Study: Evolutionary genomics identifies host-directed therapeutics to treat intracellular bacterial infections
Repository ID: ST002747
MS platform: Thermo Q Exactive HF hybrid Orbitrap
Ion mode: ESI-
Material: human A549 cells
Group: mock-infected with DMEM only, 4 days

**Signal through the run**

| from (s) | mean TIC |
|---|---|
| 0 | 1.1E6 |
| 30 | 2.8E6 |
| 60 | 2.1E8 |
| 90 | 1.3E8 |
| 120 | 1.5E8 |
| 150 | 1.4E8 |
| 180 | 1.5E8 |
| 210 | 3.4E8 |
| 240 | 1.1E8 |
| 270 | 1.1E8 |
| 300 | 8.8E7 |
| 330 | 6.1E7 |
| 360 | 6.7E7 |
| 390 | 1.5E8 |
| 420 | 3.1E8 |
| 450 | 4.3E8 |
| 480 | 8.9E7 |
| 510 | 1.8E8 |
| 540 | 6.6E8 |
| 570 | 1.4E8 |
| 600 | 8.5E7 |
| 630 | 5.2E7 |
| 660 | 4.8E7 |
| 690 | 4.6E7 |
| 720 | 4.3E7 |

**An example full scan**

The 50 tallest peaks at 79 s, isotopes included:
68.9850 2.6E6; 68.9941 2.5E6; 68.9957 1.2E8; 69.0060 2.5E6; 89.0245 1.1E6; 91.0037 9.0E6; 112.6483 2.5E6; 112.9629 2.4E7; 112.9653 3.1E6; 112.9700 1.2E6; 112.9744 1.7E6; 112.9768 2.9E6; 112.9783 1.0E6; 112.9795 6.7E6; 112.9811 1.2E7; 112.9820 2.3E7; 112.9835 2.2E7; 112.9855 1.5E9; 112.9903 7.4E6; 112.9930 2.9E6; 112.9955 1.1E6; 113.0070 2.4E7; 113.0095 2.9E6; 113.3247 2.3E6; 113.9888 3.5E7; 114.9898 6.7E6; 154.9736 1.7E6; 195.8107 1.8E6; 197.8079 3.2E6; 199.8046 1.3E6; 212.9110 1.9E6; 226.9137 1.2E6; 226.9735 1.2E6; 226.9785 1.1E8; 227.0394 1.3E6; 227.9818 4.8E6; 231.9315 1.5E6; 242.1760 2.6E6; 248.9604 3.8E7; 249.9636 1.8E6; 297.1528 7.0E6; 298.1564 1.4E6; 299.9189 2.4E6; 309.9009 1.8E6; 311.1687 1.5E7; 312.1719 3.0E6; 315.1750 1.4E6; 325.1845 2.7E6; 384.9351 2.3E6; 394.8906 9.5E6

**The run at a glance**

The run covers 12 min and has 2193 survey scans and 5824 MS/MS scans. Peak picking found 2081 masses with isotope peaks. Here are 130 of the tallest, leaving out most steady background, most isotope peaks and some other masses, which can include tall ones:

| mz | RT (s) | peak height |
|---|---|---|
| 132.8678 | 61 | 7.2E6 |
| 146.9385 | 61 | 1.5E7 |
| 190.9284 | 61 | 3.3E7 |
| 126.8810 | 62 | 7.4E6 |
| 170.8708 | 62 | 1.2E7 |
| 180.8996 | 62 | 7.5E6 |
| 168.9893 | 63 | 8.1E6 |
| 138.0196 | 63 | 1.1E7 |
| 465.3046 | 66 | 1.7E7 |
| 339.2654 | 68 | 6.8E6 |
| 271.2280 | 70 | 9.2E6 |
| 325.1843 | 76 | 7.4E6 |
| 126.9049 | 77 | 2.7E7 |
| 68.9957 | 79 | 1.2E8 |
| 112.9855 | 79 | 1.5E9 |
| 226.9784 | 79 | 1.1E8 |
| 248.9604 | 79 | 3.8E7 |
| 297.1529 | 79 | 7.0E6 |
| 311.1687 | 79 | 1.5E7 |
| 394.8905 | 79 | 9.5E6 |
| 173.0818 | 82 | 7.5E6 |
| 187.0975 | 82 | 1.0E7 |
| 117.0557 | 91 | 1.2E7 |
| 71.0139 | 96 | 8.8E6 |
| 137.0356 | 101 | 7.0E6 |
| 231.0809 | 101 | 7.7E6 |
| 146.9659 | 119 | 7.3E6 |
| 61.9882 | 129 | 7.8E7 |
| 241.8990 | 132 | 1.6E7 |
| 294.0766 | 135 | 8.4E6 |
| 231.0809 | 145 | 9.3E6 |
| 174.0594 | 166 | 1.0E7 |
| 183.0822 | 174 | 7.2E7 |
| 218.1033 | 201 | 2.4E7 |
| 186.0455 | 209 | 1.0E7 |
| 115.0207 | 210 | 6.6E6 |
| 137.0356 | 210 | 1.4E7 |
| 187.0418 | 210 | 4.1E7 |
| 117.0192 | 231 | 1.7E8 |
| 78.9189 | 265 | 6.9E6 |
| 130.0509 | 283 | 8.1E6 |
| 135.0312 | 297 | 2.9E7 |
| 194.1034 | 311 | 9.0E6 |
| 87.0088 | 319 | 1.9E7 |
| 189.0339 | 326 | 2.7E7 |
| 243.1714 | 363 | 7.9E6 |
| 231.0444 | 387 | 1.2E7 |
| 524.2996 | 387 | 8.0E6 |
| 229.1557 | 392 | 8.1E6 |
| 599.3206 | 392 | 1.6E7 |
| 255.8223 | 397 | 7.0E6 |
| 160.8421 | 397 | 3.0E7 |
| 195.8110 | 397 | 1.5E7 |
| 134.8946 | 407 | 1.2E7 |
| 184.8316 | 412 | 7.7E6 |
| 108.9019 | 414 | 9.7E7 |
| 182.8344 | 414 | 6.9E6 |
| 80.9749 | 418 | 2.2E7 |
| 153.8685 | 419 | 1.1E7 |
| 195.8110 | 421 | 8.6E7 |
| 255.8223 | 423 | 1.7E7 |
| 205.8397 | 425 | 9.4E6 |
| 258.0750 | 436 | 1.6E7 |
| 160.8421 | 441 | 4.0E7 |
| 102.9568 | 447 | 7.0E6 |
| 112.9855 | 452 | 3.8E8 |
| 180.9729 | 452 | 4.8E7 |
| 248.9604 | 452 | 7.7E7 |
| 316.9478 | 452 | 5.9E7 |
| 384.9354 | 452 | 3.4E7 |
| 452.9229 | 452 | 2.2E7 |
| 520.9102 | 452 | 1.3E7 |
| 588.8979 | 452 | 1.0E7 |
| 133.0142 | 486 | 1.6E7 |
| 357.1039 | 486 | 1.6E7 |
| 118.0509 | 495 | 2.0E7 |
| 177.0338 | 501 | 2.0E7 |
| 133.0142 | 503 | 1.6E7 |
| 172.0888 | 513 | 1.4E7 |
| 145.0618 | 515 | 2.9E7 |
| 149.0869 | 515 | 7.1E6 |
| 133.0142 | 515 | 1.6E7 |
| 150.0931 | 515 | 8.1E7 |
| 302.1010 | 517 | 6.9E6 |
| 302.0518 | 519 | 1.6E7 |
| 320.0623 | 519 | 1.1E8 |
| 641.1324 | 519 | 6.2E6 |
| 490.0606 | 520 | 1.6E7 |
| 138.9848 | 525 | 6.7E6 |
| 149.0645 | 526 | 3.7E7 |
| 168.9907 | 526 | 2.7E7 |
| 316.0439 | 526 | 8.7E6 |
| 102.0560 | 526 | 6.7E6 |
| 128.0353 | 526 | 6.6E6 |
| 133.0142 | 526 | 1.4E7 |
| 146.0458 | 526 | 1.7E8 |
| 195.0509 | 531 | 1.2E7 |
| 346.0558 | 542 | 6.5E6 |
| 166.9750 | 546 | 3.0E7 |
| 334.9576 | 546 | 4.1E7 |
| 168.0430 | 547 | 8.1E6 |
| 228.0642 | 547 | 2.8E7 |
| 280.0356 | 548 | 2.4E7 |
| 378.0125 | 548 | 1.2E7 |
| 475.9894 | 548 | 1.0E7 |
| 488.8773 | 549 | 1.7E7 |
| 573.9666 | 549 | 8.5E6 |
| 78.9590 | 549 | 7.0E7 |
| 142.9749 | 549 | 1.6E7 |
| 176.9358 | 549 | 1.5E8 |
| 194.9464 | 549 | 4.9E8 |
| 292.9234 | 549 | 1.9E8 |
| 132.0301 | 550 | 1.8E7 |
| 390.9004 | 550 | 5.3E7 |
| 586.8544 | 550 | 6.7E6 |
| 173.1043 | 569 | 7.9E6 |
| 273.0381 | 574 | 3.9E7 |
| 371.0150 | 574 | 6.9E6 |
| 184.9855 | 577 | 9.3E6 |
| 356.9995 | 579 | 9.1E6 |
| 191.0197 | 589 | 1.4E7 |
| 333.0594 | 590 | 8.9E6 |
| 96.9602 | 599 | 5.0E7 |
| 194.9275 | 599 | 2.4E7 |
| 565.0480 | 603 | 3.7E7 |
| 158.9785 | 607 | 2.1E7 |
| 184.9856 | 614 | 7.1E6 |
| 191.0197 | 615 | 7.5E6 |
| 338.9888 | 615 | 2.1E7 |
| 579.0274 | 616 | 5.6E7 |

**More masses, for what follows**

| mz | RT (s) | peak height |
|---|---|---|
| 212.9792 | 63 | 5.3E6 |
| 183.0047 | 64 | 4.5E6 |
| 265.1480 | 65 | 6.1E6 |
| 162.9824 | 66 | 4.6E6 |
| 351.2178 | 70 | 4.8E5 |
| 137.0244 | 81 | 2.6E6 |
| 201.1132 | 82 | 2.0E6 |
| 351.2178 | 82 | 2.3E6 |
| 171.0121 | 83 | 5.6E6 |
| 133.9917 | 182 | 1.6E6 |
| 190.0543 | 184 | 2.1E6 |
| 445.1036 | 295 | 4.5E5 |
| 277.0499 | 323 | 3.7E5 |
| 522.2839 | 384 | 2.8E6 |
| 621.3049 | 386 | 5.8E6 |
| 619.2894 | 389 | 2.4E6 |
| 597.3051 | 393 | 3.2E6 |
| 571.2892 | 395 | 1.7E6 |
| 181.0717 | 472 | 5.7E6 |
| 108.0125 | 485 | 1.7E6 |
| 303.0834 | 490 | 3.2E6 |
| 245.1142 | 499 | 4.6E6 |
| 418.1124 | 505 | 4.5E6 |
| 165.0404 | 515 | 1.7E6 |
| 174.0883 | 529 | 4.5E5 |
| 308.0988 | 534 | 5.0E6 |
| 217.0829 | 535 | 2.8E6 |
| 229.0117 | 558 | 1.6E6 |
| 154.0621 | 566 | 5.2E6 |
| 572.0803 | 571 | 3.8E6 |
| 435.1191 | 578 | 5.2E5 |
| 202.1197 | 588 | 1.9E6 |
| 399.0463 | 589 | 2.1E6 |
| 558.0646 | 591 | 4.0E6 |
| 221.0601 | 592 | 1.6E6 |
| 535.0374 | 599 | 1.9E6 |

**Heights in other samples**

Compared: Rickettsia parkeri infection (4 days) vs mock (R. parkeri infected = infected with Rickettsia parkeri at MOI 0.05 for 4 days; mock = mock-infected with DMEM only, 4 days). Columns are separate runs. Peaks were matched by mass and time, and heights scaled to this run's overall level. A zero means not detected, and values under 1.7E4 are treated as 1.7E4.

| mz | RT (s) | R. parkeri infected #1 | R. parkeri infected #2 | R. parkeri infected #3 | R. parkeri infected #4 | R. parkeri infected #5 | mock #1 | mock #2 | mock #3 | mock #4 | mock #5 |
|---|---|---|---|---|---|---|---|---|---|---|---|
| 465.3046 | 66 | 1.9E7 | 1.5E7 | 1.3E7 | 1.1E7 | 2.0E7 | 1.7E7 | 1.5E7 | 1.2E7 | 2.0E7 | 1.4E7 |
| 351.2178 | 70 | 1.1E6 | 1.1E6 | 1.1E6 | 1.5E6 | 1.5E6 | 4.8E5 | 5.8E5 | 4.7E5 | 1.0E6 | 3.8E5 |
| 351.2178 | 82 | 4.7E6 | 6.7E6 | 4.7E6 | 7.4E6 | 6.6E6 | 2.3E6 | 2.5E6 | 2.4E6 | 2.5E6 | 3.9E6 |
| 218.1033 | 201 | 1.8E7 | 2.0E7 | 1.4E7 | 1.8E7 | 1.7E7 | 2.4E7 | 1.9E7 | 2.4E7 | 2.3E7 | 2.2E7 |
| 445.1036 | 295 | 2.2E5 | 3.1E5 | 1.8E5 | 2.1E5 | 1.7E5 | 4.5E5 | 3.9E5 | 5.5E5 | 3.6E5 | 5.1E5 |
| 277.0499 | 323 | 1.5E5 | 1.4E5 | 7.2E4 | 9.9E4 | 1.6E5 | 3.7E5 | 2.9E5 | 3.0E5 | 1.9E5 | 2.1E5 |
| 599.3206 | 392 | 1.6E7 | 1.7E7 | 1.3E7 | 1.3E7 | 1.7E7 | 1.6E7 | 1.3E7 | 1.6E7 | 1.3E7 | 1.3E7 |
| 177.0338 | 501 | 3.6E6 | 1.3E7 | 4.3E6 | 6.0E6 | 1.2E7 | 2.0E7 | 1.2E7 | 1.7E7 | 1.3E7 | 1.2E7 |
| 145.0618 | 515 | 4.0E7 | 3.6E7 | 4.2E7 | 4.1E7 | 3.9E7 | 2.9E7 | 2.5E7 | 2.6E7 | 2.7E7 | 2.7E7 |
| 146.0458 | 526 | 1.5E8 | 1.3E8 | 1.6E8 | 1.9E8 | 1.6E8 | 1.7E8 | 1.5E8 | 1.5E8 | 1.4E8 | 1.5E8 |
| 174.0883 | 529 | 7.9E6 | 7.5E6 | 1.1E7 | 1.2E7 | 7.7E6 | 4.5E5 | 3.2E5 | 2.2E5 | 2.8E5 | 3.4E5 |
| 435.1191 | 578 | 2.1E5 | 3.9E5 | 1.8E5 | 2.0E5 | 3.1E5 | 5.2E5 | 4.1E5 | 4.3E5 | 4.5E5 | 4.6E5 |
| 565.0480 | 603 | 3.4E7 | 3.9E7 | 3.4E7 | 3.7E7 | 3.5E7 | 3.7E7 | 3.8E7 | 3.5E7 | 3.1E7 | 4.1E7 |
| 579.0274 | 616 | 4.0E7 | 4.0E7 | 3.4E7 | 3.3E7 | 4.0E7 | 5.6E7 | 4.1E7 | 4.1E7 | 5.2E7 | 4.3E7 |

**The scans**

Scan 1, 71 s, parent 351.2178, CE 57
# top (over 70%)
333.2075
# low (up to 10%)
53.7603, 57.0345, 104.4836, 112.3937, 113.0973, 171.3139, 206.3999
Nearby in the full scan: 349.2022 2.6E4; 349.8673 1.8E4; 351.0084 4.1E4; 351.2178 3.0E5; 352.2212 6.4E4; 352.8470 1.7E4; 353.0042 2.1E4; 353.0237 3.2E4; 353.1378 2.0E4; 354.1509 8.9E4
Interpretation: [M-H]- of C20H32O5; best candidate, uncertain: 13,14-dihydro-15-keto Prostaglandin D2, CCCCCC(=O)CCC1C(=O)CC(O)C1CC=CCCCC(=O)O. (p = 0.57). Likely class: Fatty Acyls.
Structure candidates for C20H32O5 [M-H]-, most likely first: 0.57 13,14-dihydro-15-keto Prostaglandin D2, CCCCCC(=O)CCC1C(=O)CC(O)C1CC=CCCCC(=O)O; 0.43 not listed
Fragment ions: m/z 57.0345 C3H5O-; m/z 113.0973 C7H13O-; m/z 333.2075 C20H29O4- (H2O lost)

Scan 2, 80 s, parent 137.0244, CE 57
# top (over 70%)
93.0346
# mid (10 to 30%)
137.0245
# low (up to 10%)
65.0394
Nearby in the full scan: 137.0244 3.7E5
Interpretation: [M-H]- of C7H6O3; best candidate, uncertain: Salicylic acid, O=C(O)c1ccccc1O. (p = 0.54).
Structure candidates for C7H6O3 [M-H]-, most likely first: 0.54 Salicylic acid, O=C(O)c1ccccc1O; 0.13 4-Hydroxybenzoic acid, O=C(O)c1ccc(O)cc1; 0.04 5-oxocyclohexa-1,3-diene-1-carboxylic acid, O=C1C=CC=C(C(=O)O)C1; 0.29 not listed
Fragment ions: m/z 93.0346 C6H5O- (CO2 lost); m/z 137.0245 precursor

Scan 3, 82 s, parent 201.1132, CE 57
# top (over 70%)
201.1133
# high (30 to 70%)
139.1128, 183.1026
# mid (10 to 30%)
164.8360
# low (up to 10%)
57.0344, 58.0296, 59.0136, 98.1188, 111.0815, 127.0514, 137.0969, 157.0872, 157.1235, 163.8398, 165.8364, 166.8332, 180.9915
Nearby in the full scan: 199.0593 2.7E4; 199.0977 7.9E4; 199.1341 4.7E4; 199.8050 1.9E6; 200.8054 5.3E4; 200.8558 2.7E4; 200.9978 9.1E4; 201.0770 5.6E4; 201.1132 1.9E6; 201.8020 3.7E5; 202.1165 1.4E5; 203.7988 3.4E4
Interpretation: [M-H]- of C10H18O4, probably Sebacic acid, O=C(O)CCCCCCCCC(=O)O. (p = 0.78). Likely class: Fatty Acyls.
Structure candidates for C10H18O4 [M-H]-, most likely first: 0.78 Sebacic acid, O=C(O)CCCCCCCCC(=O)O; 0.22 not listed
Fragment ions: m/z 57.0344 C3H5O-; m/z 111.0815 C7H11O- (C3H6O3 lost); m/z 139.1128 C9H15O- (CH2O3 lost); m/z 157.0872 C8H13O3- (C2H4O lost); m/z 157.1235 C9H17O2- (CO2 lost); m/z 183.1026 C10H15O3- (H2O lost); m/z 201.1133 precursor

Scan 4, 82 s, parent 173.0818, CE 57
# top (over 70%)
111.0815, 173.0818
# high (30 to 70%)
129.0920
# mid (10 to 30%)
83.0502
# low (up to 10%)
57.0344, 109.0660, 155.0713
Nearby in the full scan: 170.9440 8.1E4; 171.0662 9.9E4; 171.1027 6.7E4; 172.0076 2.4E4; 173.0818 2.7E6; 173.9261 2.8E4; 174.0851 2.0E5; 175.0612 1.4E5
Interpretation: [M-H]-, C8H14O4, C(CCCCCC(=O)O)C(=O)O, Suberic acid [level 2] Shorthand FA 8:1;O2. (Lipids and lipid-like molecules / Fatty Acyls).
Fragment ions: m/z 57.0344 C3H5O-; m/z 83.0502 C5H7O- (C3H6O3 lost); m/z 109.0660 C7H9O- (CH2O2 + H2O lost); m/z 111.0815 C7H11O- (CH2O3 lost); m/z 129.0920 C7H13O2- (CO2 lost); m/z 155.0713 C8H11O3- (H2O lost); m/z 173.0818 precursor

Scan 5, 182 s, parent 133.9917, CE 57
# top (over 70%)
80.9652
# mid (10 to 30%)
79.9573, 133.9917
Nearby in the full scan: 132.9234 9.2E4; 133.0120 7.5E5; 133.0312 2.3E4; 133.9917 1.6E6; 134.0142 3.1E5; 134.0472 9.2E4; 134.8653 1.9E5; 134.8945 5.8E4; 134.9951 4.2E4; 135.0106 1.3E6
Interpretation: [M-H]- of C3H5NO3S, probably 2-cyanoethanesulfonic acid, N#CCCS(=O)(=O)O. (p = 0.78). Likely class: Organic sulfonic acids and derivatives.
Structure candidates for C3H5NO3S [M-H]-, most likely first: 0.78 2-cyanoethanesulfonic acid, N#CCCS(=O)(=O)O; 0.22 not listed
Fragment ions: m/z 80.9652 HO3S- (C3H3N lost); m/z 133.9917 precursor

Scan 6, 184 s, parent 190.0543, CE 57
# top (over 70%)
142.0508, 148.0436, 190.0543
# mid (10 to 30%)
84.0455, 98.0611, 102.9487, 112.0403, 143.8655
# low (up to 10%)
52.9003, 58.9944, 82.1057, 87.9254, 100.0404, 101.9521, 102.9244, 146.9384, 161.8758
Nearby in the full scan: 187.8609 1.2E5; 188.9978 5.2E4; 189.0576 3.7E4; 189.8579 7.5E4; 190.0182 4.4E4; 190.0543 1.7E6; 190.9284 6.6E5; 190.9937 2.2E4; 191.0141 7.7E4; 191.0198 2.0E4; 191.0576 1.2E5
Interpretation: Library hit: N-acetyl-dl-methionine; C7H13NO3S; [M-H]-; CSCCC(NC(C)=O)C(=O)O. Compound class: Organic acids and derivatives / Carboxylic acids and derivatives.
Fragment ions: m/z 84.0455 C4H6NO-; m/z 98.0611 C5H8NO- (C2H4O2S lost); m/z 100.0404 C4H6NO2- (C3H6OS lost); m/z 112.0403 C5H6NO2- (C2H6OS lost); m/z 142.0508 C6H8NO3- (CH4S lost); m/z 148.0436 C5H10NO2S- (C2H2O lost); m/z 190.0543 precursor

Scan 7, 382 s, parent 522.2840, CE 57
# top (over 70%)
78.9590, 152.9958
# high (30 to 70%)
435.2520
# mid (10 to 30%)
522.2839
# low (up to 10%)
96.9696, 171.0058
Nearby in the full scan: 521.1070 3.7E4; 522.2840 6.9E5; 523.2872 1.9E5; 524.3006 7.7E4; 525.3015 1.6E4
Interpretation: Lipid LPS 18:1 (C24H46NO9P, [M-H]-), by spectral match. Belongs to lysophosphatidylserine.
Fragment ions: m/z 78.9590 O3P-; m/z 96.9696 H2O4P-; m/z 152.9958 C3H6O5P-; m/z 522.2839 precursor

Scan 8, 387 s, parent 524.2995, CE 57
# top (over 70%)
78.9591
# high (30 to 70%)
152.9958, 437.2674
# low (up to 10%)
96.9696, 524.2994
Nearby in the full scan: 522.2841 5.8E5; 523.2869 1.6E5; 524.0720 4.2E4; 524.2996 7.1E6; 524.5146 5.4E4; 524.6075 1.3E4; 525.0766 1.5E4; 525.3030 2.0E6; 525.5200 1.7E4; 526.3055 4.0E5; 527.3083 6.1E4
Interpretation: LPS 18:0, C24H48NO9P, [M-H]- (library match). Compound class: lysophosphatidylserine.
Fragment ions: m/z 78.9591 O3P-; m/z 152.9958 C3H6O5P-; m/z 437.2674 C21H42O7P- (C3H5NO2 lost); m/z 524.2994 precursor

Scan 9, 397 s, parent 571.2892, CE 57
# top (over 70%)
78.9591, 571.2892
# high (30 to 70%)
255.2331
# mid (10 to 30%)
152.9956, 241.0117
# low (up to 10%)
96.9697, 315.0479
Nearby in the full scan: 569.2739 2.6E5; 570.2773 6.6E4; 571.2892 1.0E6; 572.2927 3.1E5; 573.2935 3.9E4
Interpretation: Lipid: LPI 16:0 (C25H49O12P, [M-H]-). Branching and the place of the chain on the backbone are not determined.
Fragment ions: m/z 78.9591 O3P-; m/z 96.9697 H2O4P-; m/z 152.9956 C3H6O5P-; m/z 241.0117 C6H10O8P-; m/z 255.2331 C16H31O2-; m/z 571.2892 precursor

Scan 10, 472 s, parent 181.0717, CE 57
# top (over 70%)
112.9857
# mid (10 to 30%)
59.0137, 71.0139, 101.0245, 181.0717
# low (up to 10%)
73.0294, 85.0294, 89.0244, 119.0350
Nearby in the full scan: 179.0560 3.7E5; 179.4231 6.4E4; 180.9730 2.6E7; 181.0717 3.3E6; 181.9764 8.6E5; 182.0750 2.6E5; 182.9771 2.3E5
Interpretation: [M-H]- of C6H14O6; probably Mannitol, OCC(O)C(O)C(O)C(O)CO or a near isomer. Much of the strong signal is not assigned to this ion. The spectrum may be mixed.

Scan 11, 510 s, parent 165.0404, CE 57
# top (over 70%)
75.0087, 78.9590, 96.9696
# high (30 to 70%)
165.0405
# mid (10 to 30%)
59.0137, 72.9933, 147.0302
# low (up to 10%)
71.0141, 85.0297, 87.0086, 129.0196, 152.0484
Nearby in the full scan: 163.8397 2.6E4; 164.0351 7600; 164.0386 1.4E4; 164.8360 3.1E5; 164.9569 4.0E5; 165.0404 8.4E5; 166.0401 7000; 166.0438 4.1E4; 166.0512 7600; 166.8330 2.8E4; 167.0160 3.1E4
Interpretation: [M-H]- of C5H10O6, probably Xylonic acid, O=C(O)C(O)C(O)C(O)CO.

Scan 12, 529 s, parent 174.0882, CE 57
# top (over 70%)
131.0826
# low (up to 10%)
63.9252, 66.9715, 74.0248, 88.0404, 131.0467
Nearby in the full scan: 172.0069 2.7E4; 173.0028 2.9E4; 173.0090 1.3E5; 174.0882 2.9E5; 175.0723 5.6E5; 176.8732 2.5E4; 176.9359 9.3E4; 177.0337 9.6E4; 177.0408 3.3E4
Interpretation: [M-H]- of C6H13N3O3, probably Citrulline, NC(=O)NCCCC(N)C(=O)O. (p = 0.74). Likely class: Carboxylic acids and derivatives.
Structure candidates for C6H13N3O3 [M-H]-, most likely first: 0.74 Citrulline, NC(=O)NCCCC(N)C(=O)O; 0.26 not listed
Fragment ions: m/z 74.0248 C2H4NO2- glycinate; m/z 88.0404 C3H6NO2- (C3H6N2O lost); m/z 131.0467 C4H7N2O3- (C2H5N lost); m/z 131.0826 C5H11N2O2- (HNCO lost)

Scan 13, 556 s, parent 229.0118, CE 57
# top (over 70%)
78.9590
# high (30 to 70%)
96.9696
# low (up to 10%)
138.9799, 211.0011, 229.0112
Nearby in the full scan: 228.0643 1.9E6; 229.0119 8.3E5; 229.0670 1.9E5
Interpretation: [M-H]- of C5H11O8P; best candidate, uncertain: Ribose-5-phosphate, O=CC(O)C(O)C(O)COP(=O)(O)O. (p = 0.58).
Structure candidates for C5H11O8P [M-H]-, most likely first: 0.58 Ribose-5-phosphate, O=CC(O)C(O)C(O)COP(=O)(O)O; 0.08 Ribose 5-phosphate, O=P(O)(O)OCC1OC(O)C(O)C1O; 0.34 not listed
Fragment ions: m/z 78.9590 O3P-; m/z 96.9696 H2O4P-; m/z 138.9799 C2H4O5P- (C3H6O3 lost); m/z 211.0011 C5H8O7P- (H2O lost); m/z 229.0112 precursor

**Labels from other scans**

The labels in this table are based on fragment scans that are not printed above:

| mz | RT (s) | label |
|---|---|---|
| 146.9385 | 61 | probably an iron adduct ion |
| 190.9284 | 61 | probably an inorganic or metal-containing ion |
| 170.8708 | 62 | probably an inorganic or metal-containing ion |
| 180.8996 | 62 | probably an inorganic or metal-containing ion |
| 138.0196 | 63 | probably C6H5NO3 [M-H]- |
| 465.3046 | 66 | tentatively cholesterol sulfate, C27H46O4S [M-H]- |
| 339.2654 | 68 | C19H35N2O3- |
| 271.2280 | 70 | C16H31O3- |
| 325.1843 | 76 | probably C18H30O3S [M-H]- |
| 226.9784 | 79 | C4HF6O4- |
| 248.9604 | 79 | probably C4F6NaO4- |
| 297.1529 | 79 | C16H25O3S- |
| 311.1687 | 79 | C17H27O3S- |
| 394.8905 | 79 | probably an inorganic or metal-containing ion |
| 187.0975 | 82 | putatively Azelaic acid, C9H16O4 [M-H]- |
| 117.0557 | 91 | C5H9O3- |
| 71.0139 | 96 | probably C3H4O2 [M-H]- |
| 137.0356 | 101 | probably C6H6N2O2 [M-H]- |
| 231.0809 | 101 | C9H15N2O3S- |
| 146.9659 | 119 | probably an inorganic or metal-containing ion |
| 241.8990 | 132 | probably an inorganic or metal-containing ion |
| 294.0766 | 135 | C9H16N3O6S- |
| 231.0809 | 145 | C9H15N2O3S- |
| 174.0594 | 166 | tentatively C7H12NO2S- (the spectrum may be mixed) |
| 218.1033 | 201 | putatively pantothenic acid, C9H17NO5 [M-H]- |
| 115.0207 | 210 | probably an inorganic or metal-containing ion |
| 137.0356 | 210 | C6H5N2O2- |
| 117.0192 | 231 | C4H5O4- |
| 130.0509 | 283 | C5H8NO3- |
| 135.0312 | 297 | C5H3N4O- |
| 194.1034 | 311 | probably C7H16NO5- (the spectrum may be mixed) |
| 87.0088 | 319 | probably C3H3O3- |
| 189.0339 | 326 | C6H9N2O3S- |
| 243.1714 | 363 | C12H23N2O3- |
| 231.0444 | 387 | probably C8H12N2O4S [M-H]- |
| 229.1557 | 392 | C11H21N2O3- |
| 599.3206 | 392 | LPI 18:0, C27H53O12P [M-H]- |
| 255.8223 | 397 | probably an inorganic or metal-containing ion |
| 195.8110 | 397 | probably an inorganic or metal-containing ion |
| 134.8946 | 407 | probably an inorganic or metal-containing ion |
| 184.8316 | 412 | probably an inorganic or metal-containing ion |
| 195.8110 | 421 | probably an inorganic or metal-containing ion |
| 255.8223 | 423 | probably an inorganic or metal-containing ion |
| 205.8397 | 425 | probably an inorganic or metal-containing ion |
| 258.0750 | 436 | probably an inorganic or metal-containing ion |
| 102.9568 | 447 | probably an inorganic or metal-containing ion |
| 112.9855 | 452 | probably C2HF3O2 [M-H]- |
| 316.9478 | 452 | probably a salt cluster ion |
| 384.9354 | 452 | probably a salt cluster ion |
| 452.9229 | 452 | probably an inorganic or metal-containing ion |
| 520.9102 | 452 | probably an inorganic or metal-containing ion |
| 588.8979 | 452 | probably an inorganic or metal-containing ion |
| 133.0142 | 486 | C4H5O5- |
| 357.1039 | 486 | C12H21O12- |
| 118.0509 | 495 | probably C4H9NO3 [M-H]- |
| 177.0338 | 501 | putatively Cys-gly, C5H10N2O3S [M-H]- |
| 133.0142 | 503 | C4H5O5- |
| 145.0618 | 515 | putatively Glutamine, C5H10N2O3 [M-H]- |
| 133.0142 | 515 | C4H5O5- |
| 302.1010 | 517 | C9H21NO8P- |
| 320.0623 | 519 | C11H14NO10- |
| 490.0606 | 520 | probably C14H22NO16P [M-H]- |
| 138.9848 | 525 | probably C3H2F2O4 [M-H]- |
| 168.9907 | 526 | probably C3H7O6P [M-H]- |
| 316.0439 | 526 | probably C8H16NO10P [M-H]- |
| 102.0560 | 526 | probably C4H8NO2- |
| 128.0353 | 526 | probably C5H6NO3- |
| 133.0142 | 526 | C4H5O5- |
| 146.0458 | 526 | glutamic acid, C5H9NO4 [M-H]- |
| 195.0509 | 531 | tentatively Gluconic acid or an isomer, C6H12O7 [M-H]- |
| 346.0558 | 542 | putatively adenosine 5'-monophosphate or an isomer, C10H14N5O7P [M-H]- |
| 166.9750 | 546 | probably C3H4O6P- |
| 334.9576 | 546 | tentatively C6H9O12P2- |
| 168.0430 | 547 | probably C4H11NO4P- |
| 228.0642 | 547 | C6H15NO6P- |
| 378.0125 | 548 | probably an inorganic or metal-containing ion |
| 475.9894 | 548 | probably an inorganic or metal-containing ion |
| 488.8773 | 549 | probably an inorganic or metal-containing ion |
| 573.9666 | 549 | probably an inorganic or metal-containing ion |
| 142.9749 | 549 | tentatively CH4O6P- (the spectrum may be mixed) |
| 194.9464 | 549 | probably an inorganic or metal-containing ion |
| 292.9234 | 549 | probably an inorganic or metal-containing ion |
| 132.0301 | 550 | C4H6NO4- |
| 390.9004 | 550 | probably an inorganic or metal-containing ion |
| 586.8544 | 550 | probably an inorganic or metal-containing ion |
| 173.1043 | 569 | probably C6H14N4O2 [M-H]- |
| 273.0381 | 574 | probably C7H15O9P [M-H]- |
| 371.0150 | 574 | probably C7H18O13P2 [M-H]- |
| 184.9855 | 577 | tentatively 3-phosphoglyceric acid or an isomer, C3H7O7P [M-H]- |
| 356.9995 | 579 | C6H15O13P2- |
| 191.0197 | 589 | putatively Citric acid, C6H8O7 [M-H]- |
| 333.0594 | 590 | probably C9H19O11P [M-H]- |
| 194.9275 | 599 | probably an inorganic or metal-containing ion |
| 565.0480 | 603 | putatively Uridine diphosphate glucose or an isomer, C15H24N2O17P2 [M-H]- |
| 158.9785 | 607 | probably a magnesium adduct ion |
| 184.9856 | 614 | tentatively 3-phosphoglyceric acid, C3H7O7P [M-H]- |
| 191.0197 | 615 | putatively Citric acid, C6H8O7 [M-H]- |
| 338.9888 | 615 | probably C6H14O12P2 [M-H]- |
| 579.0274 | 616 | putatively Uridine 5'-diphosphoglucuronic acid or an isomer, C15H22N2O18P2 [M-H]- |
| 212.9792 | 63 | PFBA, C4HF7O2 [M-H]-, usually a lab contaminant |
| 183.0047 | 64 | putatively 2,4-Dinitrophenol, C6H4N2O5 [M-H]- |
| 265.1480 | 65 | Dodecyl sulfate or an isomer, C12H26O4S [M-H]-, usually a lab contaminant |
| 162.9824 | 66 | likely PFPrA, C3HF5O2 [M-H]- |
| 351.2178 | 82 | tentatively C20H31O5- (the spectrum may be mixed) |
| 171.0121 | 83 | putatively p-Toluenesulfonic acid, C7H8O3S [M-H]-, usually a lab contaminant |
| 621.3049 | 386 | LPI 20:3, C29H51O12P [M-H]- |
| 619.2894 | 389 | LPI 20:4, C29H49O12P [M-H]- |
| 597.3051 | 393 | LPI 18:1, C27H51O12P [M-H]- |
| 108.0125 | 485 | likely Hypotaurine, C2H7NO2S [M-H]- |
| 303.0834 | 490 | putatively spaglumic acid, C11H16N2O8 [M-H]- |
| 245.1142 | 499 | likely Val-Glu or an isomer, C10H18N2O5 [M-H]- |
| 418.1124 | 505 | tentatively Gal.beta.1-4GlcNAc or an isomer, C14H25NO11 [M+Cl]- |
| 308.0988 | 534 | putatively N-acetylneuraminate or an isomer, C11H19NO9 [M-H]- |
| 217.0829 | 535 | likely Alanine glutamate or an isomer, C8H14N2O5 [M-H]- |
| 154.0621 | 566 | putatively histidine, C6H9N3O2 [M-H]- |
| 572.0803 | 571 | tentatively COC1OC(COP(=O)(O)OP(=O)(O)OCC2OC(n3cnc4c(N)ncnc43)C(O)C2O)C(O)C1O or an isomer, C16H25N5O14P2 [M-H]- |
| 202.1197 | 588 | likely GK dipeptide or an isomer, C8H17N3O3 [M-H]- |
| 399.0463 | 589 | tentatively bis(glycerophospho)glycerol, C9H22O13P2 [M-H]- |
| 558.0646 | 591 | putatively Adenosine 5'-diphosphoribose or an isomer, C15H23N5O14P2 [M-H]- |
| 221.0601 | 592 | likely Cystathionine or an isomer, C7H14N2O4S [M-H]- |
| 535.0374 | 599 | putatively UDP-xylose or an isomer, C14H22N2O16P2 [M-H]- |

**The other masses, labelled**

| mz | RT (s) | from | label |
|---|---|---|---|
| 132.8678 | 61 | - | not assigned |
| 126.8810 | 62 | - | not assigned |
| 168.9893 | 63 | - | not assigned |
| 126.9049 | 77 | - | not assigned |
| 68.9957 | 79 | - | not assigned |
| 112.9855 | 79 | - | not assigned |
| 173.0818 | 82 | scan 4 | putatively Suberic acid, C8H14O4 [M-H]- |
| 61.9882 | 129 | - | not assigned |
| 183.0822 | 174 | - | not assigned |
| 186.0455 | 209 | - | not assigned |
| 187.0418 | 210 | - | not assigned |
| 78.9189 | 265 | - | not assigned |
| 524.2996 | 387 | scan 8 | putatively LPS 18:0, C24H48NO9P [M-H]- |
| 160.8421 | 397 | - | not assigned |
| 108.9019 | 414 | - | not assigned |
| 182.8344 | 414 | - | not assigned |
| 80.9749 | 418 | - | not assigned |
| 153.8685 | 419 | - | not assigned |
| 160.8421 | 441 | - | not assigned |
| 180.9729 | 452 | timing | probably [M-H+HCOONa]- of the molecule that gives 112.9855 (C2HF3O2) |
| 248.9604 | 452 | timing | probably [2M+Na-2H]- of the molecule that gives 112.9855 (C2HF3O2) |
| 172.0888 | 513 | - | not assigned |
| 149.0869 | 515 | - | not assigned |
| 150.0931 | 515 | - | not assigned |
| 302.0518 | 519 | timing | probably [M-H-H2O]- of the molecule that gives 320.0623 (C11H15NO10) |
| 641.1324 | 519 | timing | probably [2M-H]- of the molecule that gives 320.0623 (C11H15NO10) |
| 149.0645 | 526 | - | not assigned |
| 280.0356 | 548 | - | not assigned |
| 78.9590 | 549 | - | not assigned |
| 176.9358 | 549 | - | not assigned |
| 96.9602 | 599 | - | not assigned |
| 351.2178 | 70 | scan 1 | tentatively 13,14-dihydro-15-keto Prostaglandin D2, C20H32O5 [M-H]- |
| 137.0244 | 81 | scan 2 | tentatively Salicylic acid, C7H6O3 [M-H]- |
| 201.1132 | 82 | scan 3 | likely Sebacic acid, C10H18O4 [M-H]- |
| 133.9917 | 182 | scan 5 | likely 2-cyanoethanesulfonic acid, C3H5NO3S [M-H]- |
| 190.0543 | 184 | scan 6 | putatively N-acetyl-dl-methionine, C7H13NO3S [M-H]- |
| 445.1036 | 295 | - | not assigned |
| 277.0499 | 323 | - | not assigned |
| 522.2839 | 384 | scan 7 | putatively LPS 18:1, C24H46NO9P [M-H]- |
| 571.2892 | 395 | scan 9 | LPI 16:0, C25H49O12P [M-H]- |
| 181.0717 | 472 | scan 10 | likely Mannitol or an isomer, C6H14O6 [M-H]- (the spectrum may be mixed) |
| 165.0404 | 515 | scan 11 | likely Xylonic acid, C5H10O6 [M-H]- |
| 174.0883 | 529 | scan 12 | likely Citrulline, C6H13N3O3 [M-H]- |
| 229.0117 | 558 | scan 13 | tentatively Ribose-5-phosphate, C5H11O8P [M-H]- |
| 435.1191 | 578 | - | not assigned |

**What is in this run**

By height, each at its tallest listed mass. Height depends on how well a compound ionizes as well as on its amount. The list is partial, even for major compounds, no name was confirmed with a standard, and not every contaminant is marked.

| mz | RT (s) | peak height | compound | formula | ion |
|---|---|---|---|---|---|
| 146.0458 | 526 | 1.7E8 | glutamic acid | C5H9NO4 | [M-H]- |
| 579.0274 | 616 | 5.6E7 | putatively Uridine 5'-diphosphoglucuronic acid or an isomer | C15H22N2O18P2 | [M-H]- |
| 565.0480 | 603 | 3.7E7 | putatively Uridine diphosphate glucose or an isomer | C15H24N2O17P2 | [M-H]- |
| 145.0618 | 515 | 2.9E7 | putatively Glutamine | C5H10N2O3 | [M-H]- |
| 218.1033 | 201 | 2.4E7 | putatively pantothenic acid | C9H17NO5 | [M-H]- |
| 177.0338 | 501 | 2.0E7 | putatively Cys-gly | C5H10N2O3S | [M-H]- |
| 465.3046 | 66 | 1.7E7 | tentatively cholesterol sulfate | C27H46O4S | [M-H]- |
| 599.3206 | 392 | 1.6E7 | LPI 18:0 | C27H53O12P | [M-H]- |
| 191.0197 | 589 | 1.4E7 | putatively Citric acid | C6H8O7 | [M-H]- |
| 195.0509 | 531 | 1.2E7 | tentatively Gluconic acid or an isomer | C6H12O7 | [M-H]- |
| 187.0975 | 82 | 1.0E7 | putatively Azelaic acid | C9H16O4 | [M-H]- |
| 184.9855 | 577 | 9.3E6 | tentatively 3-phosphoglyceric acid or an isomer | C3H7O7P | [M-H]- |
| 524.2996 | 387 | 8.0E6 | putatively LPS 18:0 | C24H48NO9P | [M-H]- |
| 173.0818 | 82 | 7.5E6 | putatively Suberic acid | C8H14O4 | [M-H]- |
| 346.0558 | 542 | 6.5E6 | putatively adenosine 5'-monophosphate or an isomer | C10H14N5O7P | [M-H]- |
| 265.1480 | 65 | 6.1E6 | Dodecyl sulfate or an isomer, usually a lab contaminant | C12H26O4S | [M-H]- |
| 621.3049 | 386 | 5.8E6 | LPI 20:3 | C29H51O12P | [M-H]- |
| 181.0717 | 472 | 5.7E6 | likely Mannitol or an isomer (the spectrum may be mixed) | C6H14O6 | [M-H]- |
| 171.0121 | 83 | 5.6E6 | putatively p-Toluenesulfonic acid, usually a lab contaminant | C7H8O3S | [M-H]- |
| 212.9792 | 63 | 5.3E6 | PFBA, usually a lab contaminant | C4HF7O2 | [M-H]- |
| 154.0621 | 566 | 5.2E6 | putatively histidine | C6H9N3O2 | [M-H]- |
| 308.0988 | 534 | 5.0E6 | putatively N-acetylneuraminate or an isomer | C11H19NO9 | [M-H]- |
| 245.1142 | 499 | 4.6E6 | likely Val-Glu or an isomer | C10H18N2O5 | [M-H]- |
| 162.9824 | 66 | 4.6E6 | likely PFPrA | C3HF5O2 | [M-H]- |
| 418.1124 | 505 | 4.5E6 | tentatively Gal.beta.1-4GlcNAc or an isomer | C14H25NO11 | [M+Cl]- |
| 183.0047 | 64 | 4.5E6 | putatively 2,4-Dinitrophenol | C6H4N2O5 | [M-H]- |
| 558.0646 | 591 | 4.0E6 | putatively Adenosine 5'-diphosphoribose or an isomer | C15H23N5O14P2 | [M-H]- |
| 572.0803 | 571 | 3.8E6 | tentatively COC1OC(COP(=O)(O)OP(=O)(O)OCC2OC(n3cnc4c(N)ncnc43)C(O)C2O)C(O)C1O or an isomer | C16H25N5O14P2 | [M-H]- |
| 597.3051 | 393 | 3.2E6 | LPI 18:1 | C27H51O12P | [M-H]- |
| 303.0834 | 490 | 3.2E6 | putatively spaglumic acid | C11H16N2O8 | [M-H]- |
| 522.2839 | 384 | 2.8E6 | putatively LPS 18:1 | C24H46NO9P | [M-H]- |
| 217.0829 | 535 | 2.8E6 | likely Alanine glutamate or an isomer | C8H14N2O5 | [M-H]- |
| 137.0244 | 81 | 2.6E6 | tentatively Salicylic acid | C7H6O3 | [M-H]- |
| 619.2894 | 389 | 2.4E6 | LPI 20:4 | C29H49O12P | [M-H]- |
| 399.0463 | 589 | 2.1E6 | tentatively bis(glycerophospho)glycerol | C9H22O13P2 | [M-H]- |
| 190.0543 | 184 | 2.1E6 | putatively N-acetyl-dl-methionine | C7H13NO3S | [M-H]- |
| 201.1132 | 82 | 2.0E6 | likely Sebacic acid | C10H18O4 | [M-H]- |
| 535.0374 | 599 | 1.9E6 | putatively UDP-xylose or an isomer | C14H22N2O16P2 | [M-H]- |
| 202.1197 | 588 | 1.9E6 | likely GK dipeptide or an isomer | C8H17N3O3 | [M-H]- |
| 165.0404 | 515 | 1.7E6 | likely Xylonic acid | C5H10O6 | [M-H]- |
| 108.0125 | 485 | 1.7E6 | likely Hypotaurine | C2H7NO2S | [M-H]- |
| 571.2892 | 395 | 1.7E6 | LPI 16:0 | C25H49O12P | [M-H]- |
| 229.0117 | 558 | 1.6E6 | tentatively Ribose-5-phosphate | C5H11O8P | [M-H]- |
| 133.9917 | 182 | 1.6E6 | likely 2-cyanoethanesulfonic acid | C3H5NO3S | [M-H]- |
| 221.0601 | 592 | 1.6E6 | likely Cystathionine or an isomer | C7H14N2O4S | [M-H]- |

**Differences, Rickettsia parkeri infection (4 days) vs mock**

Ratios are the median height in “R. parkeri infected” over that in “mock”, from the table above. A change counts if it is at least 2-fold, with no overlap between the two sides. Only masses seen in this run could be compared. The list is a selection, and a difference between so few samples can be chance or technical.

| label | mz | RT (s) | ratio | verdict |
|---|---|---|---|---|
| likely Citrulline, C6H13N3O3 [M-H]- | 174.0883 | 529 | 25 | more in R. parkeri infected |
| tentatively C20H31O5- (the spectrum may be mixed) | 351.2178 | 82 | 2.6 | more in R. parkeri infected |
| tentatively 13,14-dihydro-15-keto Prostaglandin D2, C20H32O5 [M-H]- | 351.2178 | 70 | 2.3 | more in R. parkeri infected |
| putatively Glutamine, C5H10N2O3 [M-H]- | 145.0618 | 515 | 1.48 | not clearly different |
| LPI 18:0, C27H53O12P [M-H]- | 599.3206 | 392 | 1.2 | not clearly different |
| glutamic acid, C5H9NO4 [M-H]- | 146.0458 | 526 | 1.1 | not clearly different |
| tentatively cholesterol sulfate, C27H46O4S [M-H]- | 465.3046 | 66 | 1 | not clearly different |
| putatively Uridine diphosphate glucose or an isomer, C15H24N2O17P2 [M-H]- | 565.0480 | 603 | 0.95 | not clearly different |
| putatively Uridine 5'-diphosphoglucuronic acid or an isomer, C15H22N2O18P2 [M-H]- | 579.0274 | 616 | 0.93 | not clearly different |
| putatively pantothenic acid, C9H17NO5 [M-H]- | 218.1033 | 201 | 0.78 | not clearly different |
| not assigned | 277.0499 | 323 | 0.48 | less in R. parkeri infected |
| not assigned | 435.1191 | 578 | 0.47 | less in R. parkeri infected |
| not assigned | 445.1036 | 295 | 0.47 | less in R. parkeri infected |
| putatively Cys-gly, C5H10N2O3S [M-H]- | 177.0338 | 501 | 0.46 | not clearly different |

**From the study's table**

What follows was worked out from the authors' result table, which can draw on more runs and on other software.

# Polar metabolites in mock-infected human A549 lung epithelial cells (HILIC, negative mode)

Human A549 lung adenocarcinoma cells were mock-infected with medium alone and kept for four days at 33 °C as controls for Rickettsia parkeri infection. Methanol extracts were analysed by hydrophilic interaction chromatography with negative-mode mass spectrometry, which favours acids, sugar phosphates and nucleotides.

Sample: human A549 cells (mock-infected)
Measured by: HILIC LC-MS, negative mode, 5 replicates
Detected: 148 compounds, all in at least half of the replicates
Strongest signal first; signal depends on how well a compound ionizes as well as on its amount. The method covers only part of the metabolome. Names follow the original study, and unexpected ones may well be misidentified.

rank	name
1	Lactic acid
2	Succinic acid
3	Glutamic acid
4	Glutathione
5	UDP-N-acetylglucosamine
6	Glucose 1-phosphate
7	UDP-glucuronic acid
8	UDP-glucose
9	Hypoxanthine
10	Phosphoenolpyruvic acid
11	Dihydroxyacetone phosphate
12	Pantothenic acid
13	Glutamine
14	Aspartic acid
15	Threonine
16	Uridine
17	Cysteinylglycine
18	Citric acid
19	Inosine
20	Glutathione disulfide
21	UMP
22	2-Phosphoglyceric acid
23	16-Hydroxyhexadecanoic acid
24	NAD+
25	Xanthine
26	N-Acetylalanine
27	Arginine
28	Glucose 6-phosphate
29	Ribulose 5-phosphate
30	Glycerol phosphate
31	Fructose 1,6-bisphosphate
32	AMP
33	Leucyl-Leucine
34	Gluconic acid
35	Serine
36	Val-Leu
37	Histidine
38	N-Acetylneuraminic acid
39	Val-Asp
40	N-Acetyllactosamine
41	S-Lactoylglutathione
42	Valyl-Threonine
43	N-Acetylgalactosaminitol
44	Val-Ser
45	ADP-ribose
46	Uracil
47	Ser-Val
48	Val-Glu
49	Val-Ile
50	4-Hydroxyphenyllactic acid
51	Fructose 1-phosphate
52	Cysteine-glutathione disulfide
53	Fructose
54	N-Acetylaspartylglutamic acid
55	Alanyl-Glutamic acid
56	N-Acetylmethionine
57	Alanine
58	NADP+
59	Arabinonic acid
60	Pro-Asp
61	Allantoin
62	UDP-xylose
63	Ribose 5-phosphate
64	Ala-Pro
65	Hypotaurine
66	GMP
67	Val-Phe
68	Gly-Lys
69	Guanine
70	Malic acid
71	Glu-Lys
72	N-Formylmethionine
73	ADP
74	Pro-Ser
75	Isoleucyl-Phenylalanine
76	Valyl-Asparagine
77	FAD
78	Cystathionine
79	Ala-Ala
80	Ile-Gln
81	Tyr-Thr
82	Pro-Glu
83	Asp-Asp
84	Cyclic ADP-ribose
85	CMP
86	Glycyl-Valine
87	2-Keto-gulonic acid
88	Guanosine
89	Leu-Asn
90	Val-Gln
91	Threonyl-Proline
92	Erythrose 4-phosphate
93	Glu-Tyr
94	NADH
95	Dimethylarginine
96	Taurine
97	Tyr-Asp
98	Glu-Thr
99	S-Adenosylhomocysteine
100	Val-Lys
101	Trehalose
102	GDP-fucose
103	Coenzyme A
104	Valyl-Valine
105	Glu-Pro
106	Alanyl-lysine
107	Ala-Thr
108	Phe-Tyr
109	Thr-Ala
110	N-Acetylhistidine
111	Adenosine
112	IMP
113	gamma-Glutamylglutamic acid
114	Leu-Gln
115	Aspartyl-Leucine
116	Gly-Gly
117	3'-Sialyllactose
118	Arg-Leu
119	Ala-Asp
120	Phe-Gly-Gly
121	Tyr-Leu
122	Leu-Ser
123	Tyr-Gln
124	Asp-Lys
125	Gly-Glu
126	Ile-Asn
127	Glyceric acid
128	N-Acetylaspartic acid
129	Valyl-Glycine
130	Carnosine
131	Thr-Lys
132	GDP-mannose
133	Asp-Glu
134	Ser-Tyr
135	Thr-Glu
136	2-Hydroxyquinoline
137	Phe-Val
138	4-Pyridoxic acid
139	Leu-Lys
140	Pseudouridine
141	Glu-Gln
142	Met-Asp
143	Phe-Phe
144	Isoleucine
145	gamma-Glutamylcysteine
146	N6-Acetyllysine
147	Cystine
148	Met-Glu

Lactate is the leading signal, as expected for glycolytic cultured cancer cells, followed by succinate, glutamate and glutathione. Nucleotide sugars such as UDP-N-acetylglucosamine, UDP-glucuronic acid and UDP-glucose rank high, along with glycolytic intermediates including phosphoenolpyruvate and dihydroxyacetone phosphate.